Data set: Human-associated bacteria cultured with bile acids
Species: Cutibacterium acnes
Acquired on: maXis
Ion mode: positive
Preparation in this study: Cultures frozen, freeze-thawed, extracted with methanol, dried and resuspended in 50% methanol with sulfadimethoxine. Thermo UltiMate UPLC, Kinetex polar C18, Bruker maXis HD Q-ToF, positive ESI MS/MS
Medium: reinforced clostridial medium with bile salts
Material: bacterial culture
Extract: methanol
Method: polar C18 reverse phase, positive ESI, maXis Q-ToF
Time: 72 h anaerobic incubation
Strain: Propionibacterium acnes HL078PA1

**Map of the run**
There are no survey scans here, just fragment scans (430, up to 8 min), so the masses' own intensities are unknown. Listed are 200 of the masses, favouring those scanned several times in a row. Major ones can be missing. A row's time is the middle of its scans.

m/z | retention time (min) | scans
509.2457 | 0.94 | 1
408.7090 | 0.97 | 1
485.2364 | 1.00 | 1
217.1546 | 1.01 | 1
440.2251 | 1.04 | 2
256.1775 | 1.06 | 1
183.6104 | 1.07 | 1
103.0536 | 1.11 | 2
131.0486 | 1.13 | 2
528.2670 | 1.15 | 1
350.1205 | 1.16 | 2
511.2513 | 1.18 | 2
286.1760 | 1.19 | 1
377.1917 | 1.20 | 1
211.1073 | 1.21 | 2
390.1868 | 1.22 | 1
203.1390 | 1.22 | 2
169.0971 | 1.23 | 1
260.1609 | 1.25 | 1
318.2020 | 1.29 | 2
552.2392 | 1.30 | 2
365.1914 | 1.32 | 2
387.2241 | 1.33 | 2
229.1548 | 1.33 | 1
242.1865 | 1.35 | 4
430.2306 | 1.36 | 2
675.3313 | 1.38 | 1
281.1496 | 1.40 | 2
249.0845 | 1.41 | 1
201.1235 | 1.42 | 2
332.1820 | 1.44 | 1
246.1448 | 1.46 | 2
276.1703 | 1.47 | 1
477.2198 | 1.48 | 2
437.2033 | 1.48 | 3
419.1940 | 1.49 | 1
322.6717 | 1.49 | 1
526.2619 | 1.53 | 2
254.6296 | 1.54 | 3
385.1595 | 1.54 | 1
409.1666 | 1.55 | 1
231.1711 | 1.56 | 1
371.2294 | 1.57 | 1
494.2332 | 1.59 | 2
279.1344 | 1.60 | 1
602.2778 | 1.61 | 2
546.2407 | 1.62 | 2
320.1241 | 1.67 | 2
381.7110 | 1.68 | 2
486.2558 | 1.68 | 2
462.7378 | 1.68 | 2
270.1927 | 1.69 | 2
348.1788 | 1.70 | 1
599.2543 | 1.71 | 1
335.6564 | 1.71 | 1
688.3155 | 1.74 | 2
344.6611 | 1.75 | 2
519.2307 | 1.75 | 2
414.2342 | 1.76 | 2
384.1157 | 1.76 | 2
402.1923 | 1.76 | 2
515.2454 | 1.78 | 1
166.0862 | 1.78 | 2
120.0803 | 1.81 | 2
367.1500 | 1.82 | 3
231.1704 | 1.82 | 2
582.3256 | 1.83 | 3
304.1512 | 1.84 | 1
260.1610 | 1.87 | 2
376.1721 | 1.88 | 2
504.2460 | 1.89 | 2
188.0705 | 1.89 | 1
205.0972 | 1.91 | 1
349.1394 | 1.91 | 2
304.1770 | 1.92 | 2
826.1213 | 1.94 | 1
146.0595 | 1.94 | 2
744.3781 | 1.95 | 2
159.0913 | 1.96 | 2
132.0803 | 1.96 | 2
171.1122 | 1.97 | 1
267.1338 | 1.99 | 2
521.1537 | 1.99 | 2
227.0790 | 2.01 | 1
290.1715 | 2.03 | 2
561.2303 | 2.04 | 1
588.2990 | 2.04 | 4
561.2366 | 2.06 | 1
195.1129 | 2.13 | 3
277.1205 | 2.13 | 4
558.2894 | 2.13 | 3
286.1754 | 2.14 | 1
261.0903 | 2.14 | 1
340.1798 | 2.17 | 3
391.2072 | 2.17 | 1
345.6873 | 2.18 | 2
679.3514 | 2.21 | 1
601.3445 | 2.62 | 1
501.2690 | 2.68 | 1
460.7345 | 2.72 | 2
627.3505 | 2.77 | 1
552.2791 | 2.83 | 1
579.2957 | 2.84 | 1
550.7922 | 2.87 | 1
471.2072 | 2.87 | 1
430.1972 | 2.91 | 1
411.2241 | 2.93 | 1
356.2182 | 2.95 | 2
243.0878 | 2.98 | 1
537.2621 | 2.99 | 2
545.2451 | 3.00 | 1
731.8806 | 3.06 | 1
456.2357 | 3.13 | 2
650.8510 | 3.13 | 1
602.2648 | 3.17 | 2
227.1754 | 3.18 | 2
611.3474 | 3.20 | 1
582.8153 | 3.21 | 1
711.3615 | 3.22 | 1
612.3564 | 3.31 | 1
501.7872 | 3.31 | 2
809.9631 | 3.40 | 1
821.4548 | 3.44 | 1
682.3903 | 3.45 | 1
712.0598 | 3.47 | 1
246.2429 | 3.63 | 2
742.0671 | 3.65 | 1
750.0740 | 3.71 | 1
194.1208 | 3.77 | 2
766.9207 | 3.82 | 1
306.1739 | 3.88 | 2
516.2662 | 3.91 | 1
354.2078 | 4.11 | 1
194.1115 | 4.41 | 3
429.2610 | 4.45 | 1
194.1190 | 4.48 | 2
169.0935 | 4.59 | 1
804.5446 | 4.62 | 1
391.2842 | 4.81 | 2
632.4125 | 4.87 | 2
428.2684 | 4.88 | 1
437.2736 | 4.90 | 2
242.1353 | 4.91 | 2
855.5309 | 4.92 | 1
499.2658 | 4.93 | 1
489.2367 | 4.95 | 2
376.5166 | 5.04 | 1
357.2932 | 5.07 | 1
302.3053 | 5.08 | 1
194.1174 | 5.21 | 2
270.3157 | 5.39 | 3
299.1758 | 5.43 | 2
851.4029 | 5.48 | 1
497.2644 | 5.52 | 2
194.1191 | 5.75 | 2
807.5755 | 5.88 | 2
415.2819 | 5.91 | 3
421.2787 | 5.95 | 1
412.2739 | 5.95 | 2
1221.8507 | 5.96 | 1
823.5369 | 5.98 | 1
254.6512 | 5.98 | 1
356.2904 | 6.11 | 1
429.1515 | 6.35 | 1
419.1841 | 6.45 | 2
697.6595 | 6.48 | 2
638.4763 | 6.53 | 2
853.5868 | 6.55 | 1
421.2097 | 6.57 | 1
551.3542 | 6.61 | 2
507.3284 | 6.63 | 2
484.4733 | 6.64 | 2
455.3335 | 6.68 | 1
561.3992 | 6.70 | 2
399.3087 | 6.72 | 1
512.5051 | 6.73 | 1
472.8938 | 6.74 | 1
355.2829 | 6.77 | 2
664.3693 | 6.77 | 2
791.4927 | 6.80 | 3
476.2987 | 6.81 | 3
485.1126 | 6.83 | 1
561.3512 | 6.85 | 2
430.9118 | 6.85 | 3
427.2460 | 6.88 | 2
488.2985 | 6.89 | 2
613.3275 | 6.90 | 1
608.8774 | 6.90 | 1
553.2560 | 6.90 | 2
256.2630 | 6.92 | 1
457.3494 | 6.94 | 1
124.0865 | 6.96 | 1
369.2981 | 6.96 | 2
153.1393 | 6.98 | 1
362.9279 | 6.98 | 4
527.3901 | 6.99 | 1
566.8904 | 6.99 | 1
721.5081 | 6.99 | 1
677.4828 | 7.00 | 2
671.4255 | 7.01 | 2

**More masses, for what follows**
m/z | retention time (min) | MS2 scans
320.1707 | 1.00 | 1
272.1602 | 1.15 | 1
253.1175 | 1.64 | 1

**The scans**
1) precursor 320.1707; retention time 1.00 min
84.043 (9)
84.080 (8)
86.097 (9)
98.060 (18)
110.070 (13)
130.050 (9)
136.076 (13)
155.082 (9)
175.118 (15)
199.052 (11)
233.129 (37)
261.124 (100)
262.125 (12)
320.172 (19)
Assigned ions: 261.124 C14H17N2O3+, 175.118 C6H15N4O2+, 98.060 C5H8NO+. [M+H]+ of C15H21N5O3; a weak lead is N=C(N)NCCCC1NC(=O)C(Cc2ccc(O)cc2)NC1=O or something close to it. Estimated probability 0.62.

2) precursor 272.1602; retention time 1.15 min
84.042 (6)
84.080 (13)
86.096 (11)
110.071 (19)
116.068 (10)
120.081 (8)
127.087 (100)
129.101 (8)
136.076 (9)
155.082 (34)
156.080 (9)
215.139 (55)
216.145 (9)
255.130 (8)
Peaks explained: 215.139 C10H19N2O3+, 155.082 C7H11N2O2+, 127.087 C6H11N2O+. [M+H]+ of C12H21N3O4; a weak lead is Gly-Pro-Val, CC(C)C(NC(=O)C1CCCN1C(=O)CN)C(=O)O or something close to it. Estimated probability 0.64.

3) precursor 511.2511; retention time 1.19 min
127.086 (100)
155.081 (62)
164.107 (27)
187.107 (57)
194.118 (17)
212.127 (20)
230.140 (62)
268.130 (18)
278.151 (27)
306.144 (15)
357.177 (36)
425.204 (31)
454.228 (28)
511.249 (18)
Peaks explained: 155.081 C7H11N2O2+, 127.086 C6H11N2O+. [M+H]+ of C22H34N6O8; a weak lead is CC(NC(=O)C1CCCN1C(=O)CNC(=O)C1CC(O)CN1C(=O)C1CCCN1C(=O)CN)C(=O)O or something close to it. Estimated probability 0.68.

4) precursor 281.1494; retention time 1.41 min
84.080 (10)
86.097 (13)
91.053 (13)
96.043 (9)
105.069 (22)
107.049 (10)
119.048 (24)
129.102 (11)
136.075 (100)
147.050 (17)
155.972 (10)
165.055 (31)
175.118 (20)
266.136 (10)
Fragment formulas: 165.055 C9H9O3+, 136.075 C8H10NO+, 119.048 C8H7O+, 105.069 C8H9+. C14H21N2O4+; most likely C14H20N2O4 as [M+H]+. No structure assigned. Estimated probability 0.83.

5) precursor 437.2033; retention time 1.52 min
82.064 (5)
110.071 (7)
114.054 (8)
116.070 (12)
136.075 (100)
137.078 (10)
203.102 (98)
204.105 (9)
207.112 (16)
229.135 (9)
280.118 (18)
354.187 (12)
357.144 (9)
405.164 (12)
Peaks explained: 280.118 C14H18NO5+, 203.102 C8H15N2O4+, 136.075 C8H10NO+. C20H29N4O7+; most likely C20H28N4O7 as [M+H]+. No structure assigned. Estimated probability 0.96.

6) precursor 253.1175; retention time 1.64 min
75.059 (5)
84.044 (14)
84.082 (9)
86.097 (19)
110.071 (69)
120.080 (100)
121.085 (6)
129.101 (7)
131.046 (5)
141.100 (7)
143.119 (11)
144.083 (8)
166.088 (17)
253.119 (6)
Fragment formulas: 129.101 C6H13N2O+, 120.080 C8H10N+, 86.097 C5H12N+, 84.044 C4H6NO+. [M+H]+ of C12H16N2O4; a weak lead is Ser-phe, NC(CO)C(=O)NC(Cc1ccccc1)C(=O)O or something close to it. Estimated probability 0.70. Class: Carboxylic acids and derivatives.
Ranked candidates for C12H16N2O4 [M+H]+:
  Ser-phe, NC(CO)C(=O)NC(Cc1ccccc1)C(=O)O, p=0.27
  H-Phe-Ser-OH, NC(Cc1ccccc1)C(=O)NC(CO)C(=O)O, p=0.05
  none of these, p=0.68

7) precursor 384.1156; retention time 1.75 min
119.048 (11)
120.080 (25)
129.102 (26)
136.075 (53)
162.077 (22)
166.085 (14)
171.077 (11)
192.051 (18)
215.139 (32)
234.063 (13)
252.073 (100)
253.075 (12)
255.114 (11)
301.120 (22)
Losses from the precursor: C5H8O4 to 252.073. Assigned product ions: 192.051 C7H6N5O2+, 136.075 C8H10NO+, 129.102 C6H13N2O+, 120.080 C8H10N+. [M+H]+ of C14H17N5O8, probably S-N6-succinyladenosine, O=C(O)CC(Nc1ncnc2c1ncn2C1OC(CO)C(O)C1O)C(=O)O. Estimated probability 0.77.
Ranked candidates for C14H17N5O8 [M+H]+:
  S-N6-succinyladenosine, O=C(O)CC(Nc1ncnc2c1ncn2C1OC(CO)C(O)C1O)C(=O)O, p=0.77
  none of these, p=0.23

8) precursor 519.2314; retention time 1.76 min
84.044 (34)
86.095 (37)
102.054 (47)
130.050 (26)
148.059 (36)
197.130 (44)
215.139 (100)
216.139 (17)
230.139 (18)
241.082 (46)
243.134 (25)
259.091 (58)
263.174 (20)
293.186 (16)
Assigned ions: 259.091 C10H15N2O6+, 241.082 C10H13N2O5+, 215.139 C10H19N2O3+, 148.059 C5H10NO4+, 102.054 C4H8NO2+, 86.095 C5H12N+. C21H35N4O11+; most likely C21H34N4O11 as [M+H]+. No structure assigned. Estimated probability 0.96.
Ranked candidates for C21H34N4O11 [M+H]+:
  CC(C)CC(NC(=O)C(N)CCC(=O)O)C(=O)NC(CCC(=O)O)C(=O)NC(CCC(=O)O)C(=O)O (in silico), p=0.15
  none of these, p=0.85

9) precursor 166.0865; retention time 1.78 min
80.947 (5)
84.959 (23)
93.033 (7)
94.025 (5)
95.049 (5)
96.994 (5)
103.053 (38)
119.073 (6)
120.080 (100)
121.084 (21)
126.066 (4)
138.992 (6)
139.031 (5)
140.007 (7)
Losses from the precursor: CH2O2 to 120.080. C9H12NO2+; most likely C9H11NO2 as [M+H]+. No structure assigned. Estimated probability 0.90.
Ranked candidates for C9H11NO2 [M+H]+:
  Phenylalanine, NC(Cc1ccccc1)C(=O)O, p=0.13
  Atrolactamide, CC(O)(C(N)=O)c1ccccc1, p=0.06
  none of these, p=0.81

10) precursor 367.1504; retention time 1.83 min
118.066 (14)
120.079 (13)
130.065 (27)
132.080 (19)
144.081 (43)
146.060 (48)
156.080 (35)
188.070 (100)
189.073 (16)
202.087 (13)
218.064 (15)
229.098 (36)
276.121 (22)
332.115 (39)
Assigned ions: 188.070 C11H10NO2+, 146.060 C9H8NO+. [M+H]+ of C17H22N2O7. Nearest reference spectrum 1-beta-D-Glucopyranosyl-L-tryptophan, NC(Cc1cn(C2OC(CO)C(O)C(O)C2O)c2ccccc12)C(=O)O; the fit is partial, so an isomer is as likely.

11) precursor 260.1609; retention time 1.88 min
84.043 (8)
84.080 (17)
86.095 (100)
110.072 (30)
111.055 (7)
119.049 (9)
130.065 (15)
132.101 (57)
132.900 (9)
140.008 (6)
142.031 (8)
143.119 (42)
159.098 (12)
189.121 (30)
Peaks explained: 132.101 C6H14NO2+, 110.072 C5H8N3+, 86.095 C5H12N+. C11H22N3O4+; most likely C11H21N3O4 as [M+H]+. No structure assigned. Estimated probability 0.93.
Ranked candidates for C11H21N3O4 [M+H]+:
  Gly-Ala-Ile, CCC(C)C(NC(=O)C(C)NC(=O)CN)C(=O)O, p=0.14
  Gly-Ile-Ala, CCC(C)C(NC(=O)CN)C(=O)NC(C)C(=O)O, p=0.08
  Ala-Gly-Ile, CCC(C)C(NC(=O)CNC(=O)C(C)N)C(=O)O, p=0.07
  none of these, p=0.71

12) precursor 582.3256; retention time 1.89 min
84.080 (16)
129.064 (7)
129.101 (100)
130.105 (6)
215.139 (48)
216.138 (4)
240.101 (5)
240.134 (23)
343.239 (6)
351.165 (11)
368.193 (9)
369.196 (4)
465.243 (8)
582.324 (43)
Fragment formulas: 240.134 C11H18N3O3+, 215.139 C10H19N2O3+, 129.101 C6H13N2O+, 84.080 C5H10N+. C26H44N7O8+; most likely C26H43N7O8 as [M+H]+. No structure assigned. Estimated probability 0.97.

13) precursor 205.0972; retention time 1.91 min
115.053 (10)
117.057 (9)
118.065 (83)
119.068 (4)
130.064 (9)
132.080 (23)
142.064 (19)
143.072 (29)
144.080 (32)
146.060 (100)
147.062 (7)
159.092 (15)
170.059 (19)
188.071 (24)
Fragment formulas: 188.071 C11H10NO2+, 170.059 C11H8NO+, 146.060 C9H8NO+, 144.080 C10H10N+, 132.080 C9H10N+, 118.065 C8H8N+. Tryptophan, C11H12N2O2, [M+H]+, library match (level 2). SMILES NC(Cc1c[nH]c2ccccc12)C(=O)O Isomers are not excluded.

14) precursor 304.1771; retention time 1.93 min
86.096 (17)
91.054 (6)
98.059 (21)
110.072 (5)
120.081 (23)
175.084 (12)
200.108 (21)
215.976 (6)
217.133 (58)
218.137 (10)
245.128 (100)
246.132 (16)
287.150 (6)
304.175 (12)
Peaks explained: 245.128 C14H17N2O2+, 217.133 C13H17N2O+. Likely N=C(N)NCCCC1NC(=O)C(Cc2ccccc2)NC1=O or a close isomer (C15H21N5O2, [M+H]+). Estimated probability 0.73.

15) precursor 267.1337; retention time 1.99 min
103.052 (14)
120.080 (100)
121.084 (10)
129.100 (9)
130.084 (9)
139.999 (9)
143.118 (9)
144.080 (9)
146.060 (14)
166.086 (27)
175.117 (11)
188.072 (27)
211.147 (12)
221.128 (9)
Peaks explained: 221.128 C12H17N2O2+, 166.086 C9H12NO2+, 146.060 C9H8NO+, 144.080 C10H10N+, 143.118 C7H15N2O+, 120.080 C8H10N+. C13H19N2O4+; most likely C13H18N2O4 as [M+H]+. No structure assigned. Estimated probability 0.80.
Ranked candidates for C13H18N2O4 [M+H]+:
  H-Thr-Phe-OH, CC(O)C(N)C(=O)NC(Cc1ccccc1)C(=O)O, p=0.15
  2-(2-hydroxypropylcarbamoylamino)-3-phenylpropanoic acid, CC(O)CNC(=O)NC(Cc1ccccc1)C(=O)O, p=0.04
  none of these, p=0.81

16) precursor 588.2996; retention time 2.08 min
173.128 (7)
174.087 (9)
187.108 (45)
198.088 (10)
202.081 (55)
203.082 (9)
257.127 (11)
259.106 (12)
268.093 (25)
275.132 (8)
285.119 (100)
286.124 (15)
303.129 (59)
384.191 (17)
C24H42N7O10+; most likely C24H41N7O10 as [M+H]+. No structure assigned. Estimated probability 0.95. Class: Carboxylic acids and derivatives.

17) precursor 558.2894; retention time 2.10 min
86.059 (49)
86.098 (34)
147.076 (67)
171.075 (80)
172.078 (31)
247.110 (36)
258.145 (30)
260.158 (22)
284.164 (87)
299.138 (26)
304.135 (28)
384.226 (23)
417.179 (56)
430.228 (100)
C23H40N7O9+; most likely C23H39N7O9 as [M+H]+. No structure assigned. A better scan would help confirm this. Estimated probability 0.86.

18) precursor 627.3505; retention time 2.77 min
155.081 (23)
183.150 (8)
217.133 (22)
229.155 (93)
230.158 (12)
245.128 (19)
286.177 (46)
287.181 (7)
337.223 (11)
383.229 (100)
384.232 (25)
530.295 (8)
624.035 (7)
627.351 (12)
Likely Isoleucine, L-prolyl-phenylalanyl-prolylglycyl-prolyl-, CCC(C)C(NC(=O)C1CCCN1C(=O)CNC(=O)C1CCCN1C(=O)C(Cc1ccccc1)NC(=O)C1CCCN1)C(=O)O or a close isomer (C32H46N6O7, [M+H]+). Estimated probability 0.71.

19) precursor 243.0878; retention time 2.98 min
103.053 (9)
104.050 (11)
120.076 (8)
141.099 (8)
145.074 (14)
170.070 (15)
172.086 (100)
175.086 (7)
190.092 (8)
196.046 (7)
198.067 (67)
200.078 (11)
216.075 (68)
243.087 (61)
Losses from the precursor: HCN to 216.075. [M+H]+ of C12H10N4O2, probably lumichrome, Cc1cc2nc3[nH]c(=O)[nH]c(=O)c3nc2cc1C. A better scan would help confirm this. Estimated probability 0.83.
Ranked candidates for C12H10N4O2 [M+H]+:
  lumichrome, Cc1cc2nc3[nH]c(=O)[nH]c(=O)c3nc2cc1C, p=0.83
  none of these, p=0.17

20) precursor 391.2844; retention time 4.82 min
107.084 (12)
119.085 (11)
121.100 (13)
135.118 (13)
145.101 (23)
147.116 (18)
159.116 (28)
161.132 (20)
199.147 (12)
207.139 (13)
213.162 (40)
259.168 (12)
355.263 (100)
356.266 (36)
Losses: H4O2 (two waters) to 355.263. cholic acid, C24H40O5, [M+H-H2O]+, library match (level 2). SMILES CC(CCC(=O)O)C1CCC2C3C(O)CC4CC(O)CCC4(C)C3CC(O)C12C Ambiguous: CC(CCC(=O)O)C1CCC2(O)C3C(O)CC4CC(O)CCC4(C)C3CCC12C fits too.

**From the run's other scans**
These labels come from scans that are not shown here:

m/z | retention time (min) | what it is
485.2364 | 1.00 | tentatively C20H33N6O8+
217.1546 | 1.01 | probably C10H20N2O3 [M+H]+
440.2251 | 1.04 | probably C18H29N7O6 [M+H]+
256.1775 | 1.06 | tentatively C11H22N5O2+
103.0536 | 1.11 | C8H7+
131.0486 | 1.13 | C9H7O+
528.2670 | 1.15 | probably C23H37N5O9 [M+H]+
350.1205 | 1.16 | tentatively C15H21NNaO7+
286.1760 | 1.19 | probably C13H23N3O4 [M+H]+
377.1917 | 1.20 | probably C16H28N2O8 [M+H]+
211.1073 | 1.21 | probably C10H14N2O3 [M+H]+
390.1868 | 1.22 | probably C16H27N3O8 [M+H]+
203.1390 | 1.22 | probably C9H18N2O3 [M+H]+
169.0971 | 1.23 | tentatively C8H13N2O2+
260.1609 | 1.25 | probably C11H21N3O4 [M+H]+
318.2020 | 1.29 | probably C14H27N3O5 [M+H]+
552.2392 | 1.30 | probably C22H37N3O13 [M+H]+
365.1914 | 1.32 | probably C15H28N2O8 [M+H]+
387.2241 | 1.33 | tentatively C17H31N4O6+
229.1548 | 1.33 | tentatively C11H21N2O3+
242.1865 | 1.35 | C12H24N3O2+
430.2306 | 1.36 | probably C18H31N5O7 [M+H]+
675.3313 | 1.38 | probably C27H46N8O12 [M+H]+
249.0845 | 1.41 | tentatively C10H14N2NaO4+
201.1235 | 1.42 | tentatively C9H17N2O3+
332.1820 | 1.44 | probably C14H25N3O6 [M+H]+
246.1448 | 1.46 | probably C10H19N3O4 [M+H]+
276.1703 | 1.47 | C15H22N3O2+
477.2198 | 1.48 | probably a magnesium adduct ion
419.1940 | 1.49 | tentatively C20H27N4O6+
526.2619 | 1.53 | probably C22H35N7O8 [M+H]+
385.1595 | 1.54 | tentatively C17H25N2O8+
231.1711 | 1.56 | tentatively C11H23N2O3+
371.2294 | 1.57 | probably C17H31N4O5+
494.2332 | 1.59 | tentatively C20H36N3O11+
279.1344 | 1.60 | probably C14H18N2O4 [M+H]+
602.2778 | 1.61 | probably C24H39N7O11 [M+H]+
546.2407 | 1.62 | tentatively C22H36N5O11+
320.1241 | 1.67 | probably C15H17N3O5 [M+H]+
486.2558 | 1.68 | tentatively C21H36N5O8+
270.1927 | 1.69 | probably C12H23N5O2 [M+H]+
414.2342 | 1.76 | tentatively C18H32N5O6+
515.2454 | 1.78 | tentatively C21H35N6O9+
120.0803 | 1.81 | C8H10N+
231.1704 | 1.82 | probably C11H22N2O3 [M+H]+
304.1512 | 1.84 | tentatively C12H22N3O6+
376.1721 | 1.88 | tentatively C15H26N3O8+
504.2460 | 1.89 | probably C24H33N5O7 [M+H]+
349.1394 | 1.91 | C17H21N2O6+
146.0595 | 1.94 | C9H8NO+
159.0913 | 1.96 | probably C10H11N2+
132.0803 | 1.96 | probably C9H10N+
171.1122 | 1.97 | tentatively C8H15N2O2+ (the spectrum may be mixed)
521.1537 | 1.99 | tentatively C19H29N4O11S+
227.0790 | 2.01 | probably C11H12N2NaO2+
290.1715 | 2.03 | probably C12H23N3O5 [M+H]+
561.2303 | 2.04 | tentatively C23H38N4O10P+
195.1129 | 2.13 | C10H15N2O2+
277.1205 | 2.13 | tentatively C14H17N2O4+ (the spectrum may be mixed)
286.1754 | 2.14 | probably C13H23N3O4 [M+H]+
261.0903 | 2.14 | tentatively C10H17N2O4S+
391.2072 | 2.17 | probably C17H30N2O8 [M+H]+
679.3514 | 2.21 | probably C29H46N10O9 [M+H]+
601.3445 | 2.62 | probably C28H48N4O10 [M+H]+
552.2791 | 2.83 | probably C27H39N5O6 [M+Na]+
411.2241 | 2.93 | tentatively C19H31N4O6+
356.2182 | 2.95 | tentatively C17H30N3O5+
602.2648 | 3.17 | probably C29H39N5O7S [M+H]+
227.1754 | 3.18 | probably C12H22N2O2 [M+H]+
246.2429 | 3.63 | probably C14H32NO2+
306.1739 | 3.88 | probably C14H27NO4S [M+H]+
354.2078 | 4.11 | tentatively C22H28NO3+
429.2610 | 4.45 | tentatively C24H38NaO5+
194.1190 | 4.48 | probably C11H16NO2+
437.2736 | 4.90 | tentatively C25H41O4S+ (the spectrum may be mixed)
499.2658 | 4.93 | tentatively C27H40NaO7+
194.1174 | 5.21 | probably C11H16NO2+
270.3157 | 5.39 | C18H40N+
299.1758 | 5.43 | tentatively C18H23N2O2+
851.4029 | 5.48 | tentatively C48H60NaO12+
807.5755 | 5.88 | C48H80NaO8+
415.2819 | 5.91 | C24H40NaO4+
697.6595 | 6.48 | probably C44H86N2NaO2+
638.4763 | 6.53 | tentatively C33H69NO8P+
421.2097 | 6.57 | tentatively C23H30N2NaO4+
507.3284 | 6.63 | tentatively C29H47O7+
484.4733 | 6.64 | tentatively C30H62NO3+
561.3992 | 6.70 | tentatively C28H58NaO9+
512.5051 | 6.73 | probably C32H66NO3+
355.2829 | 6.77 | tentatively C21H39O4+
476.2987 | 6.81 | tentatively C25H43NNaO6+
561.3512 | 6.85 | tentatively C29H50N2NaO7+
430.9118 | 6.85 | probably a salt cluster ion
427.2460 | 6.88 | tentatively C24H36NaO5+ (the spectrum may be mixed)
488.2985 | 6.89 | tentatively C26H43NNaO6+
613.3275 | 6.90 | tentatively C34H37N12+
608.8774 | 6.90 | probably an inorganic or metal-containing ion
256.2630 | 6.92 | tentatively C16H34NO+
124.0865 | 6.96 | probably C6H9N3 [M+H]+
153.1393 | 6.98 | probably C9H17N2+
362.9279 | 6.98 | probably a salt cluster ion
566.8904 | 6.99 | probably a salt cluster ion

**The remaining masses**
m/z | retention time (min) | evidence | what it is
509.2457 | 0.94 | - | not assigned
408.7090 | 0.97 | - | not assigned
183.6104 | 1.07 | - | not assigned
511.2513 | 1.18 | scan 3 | tentatively CC(NC(=O)C1CCCN1C(=O)CNC(=O)C1CC(O)CN1C(=O)C1CCCN1C(=O)CN)C(=O)O or an isomer, C22H34N6O8 [M+H]+
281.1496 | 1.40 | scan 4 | probably C14H20N2O4 [M+H]+
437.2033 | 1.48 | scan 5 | probably C20H28N4O7 [M+H]+
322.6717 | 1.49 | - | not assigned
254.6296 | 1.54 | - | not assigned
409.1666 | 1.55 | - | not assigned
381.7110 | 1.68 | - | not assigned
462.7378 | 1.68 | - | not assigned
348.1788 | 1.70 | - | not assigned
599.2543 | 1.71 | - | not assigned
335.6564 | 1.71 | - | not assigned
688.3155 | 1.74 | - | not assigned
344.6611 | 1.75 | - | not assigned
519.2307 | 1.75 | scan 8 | probably C21H34N4O11 [M+H]+
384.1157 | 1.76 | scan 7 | likely S-N6-succinyladenosine, C14H17N5O8 [M+H]+
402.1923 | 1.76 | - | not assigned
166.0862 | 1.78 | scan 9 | probably C9H11NO2 [M+H]+
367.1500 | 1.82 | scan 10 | tentatively 1-beta-D-Glucopyranosyl-L-tryptophan or an isomer, C17H22N2O7 [M+H]+
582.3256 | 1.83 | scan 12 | probably C26H43N7O8 [M+H]+
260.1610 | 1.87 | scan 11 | probably C11H21N3O4 [M+H]+
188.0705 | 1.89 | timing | probably [M+H-NH3]+ of the molecule that gives 205.0972 (putatively Tryptophan)
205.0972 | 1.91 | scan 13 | putatively Tryptophan, C11H12N2O2 [M+H]+
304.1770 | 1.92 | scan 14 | likely N=C(N)NCCCC1NC(=O)C(Cc2ccccc2)NC1=O or an isomer, C15H21N5O2 [M+H]+
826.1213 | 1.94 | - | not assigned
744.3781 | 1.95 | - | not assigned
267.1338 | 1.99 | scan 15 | probably C13H18N2O4 [M+H]+
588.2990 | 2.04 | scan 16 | probably C24H41N7O10 [M+H]+
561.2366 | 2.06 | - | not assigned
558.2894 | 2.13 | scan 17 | probably C23H39N7O9 [M+H]+
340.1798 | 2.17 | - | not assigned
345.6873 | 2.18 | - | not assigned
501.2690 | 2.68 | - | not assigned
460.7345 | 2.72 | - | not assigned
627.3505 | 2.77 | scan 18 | likely Isoleucine, L-prolyl-phenylalanyl-prolylglycyl-prolyl- or an isomer, C32H46N6O7 [M+H]+
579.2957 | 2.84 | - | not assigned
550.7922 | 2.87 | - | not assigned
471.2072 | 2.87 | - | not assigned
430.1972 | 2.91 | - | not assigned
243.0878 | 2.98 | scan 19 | likely lumichrome, C12H10N4O2 [M+H]+
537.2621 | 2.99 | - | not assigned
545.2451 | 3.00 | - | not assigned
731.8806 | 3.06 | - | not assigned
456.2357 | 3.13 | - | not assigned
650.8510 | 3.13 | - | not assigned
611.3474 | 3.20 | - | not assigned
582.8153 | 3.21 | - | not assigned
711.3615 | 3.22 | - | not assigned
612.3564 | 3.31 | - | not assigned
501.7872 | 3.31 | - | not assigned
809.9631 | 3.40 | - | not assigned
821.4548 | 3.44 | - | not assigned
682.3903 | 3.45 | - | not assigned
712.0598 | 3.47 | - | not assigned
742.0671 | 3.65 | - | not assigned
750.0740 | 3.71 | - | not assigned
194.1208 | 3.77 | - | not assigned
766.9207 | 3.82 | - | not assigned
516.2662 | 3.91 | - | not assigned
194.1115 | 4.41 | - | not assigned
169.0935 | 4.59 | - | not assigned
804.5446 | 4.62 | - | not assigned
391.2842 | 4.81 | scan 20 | putatively cholic acid or an isomer, C24H40O5 [M+H-H2O]+
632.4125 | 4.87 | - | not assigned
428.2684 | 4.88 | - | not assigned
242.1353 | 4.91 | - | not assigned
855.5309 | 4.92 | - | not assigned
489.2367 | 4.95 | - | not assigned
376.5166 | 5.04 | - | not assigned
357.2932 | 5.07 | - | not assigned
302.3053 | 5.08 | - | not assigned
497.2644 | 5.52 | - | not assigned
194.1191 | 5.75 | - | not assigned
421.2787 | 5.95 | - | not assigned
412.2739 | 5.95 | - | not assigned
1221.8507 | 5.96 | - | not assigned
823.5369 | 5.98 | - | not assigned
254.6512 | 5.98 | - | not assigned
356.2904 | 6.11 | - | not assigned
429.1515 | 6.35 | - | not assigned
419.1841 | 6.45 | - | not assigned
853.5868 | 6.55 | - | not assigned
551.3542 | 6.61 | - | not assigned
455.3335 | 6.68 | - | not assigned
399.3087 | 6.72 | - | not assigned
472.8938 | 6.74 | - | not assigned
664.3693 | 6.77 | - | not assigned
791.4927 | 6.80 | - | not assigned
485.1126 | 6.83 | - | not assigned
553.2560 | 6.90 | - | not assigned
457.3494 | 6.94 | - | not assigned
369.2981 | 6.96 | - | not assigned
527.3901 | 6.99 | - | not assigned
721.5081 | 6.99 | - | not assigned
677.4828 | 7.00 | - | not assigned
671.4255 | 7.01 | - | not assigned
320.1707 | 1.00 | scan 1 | tentatively N=C(N)NCCCC1NC(=O)C(Cc2ccc(O)cc2)NC1=O or an isomer, C15H21N5O3 [M+H]+
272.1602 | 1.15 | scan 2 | tentatively Gly-Pro-Val or an isomer, C12H21N3O4 [M+H]+
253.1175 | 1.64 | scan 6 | tentatively Ser-phe or an isomer, C12H16N2O4 [M+H]+

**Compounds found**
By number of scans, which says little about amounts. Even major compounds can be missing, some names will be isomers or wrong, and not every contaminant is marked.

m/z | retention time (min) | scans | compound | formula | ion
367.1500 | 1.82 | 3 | tentatively 1-beta-D-Glucopyranosyl-L-tryptophan or an isomer | C17H22N2O7 | [M+H]+
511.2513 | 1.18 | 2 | tentatively CC(NC(=O)C1CCCN1C(=O)CNC(=O)C1CC(O)CN1C(=O)C1CCCN1C(=O)CN)C(=O)O or an isomer | C22H34N6O8 | [M+H]+
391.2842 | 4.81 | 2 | putatively cholic acid or an isomer | C24H40O5 | [M+H-H2O]+
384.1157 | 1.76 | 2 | likely S-N6-succinyladenosine | C14H17N5O8 | [M+H]+
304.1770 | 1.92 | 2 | likely N=C(N)NCCCC1NC(=O)C(Cc2ccccc2)NC1=O or an isomer | C15H21N5O2 | [M+H]+
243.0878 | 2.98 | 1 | likely lumichrome | C12H10N4O2 | [M+H]+
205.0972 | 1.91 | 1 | putatively Tryptophan | C11H12N2O2 | [M+H]+
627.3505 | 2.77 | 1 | likely Isoleucine, L-prolyl-phenylalanyl-prolylglycyl-prolyl- or an isomer | C32H46N6O7 | [M+H]+
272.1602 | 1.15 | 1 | tentatively Gly-Pro-Val or an isomer | C12H21N3O4 | [M+H]+
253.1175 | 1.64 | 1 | tentatively Ser-phe or an isomer | C12H16N2O4 | [M+H]+
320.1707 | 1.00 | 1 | tentatively N=C(N)NCCCC1NC(=O)C(Cc2ccc(O)cc2)NC1=O or an isomer | C15H21N5O3 | [M+H]+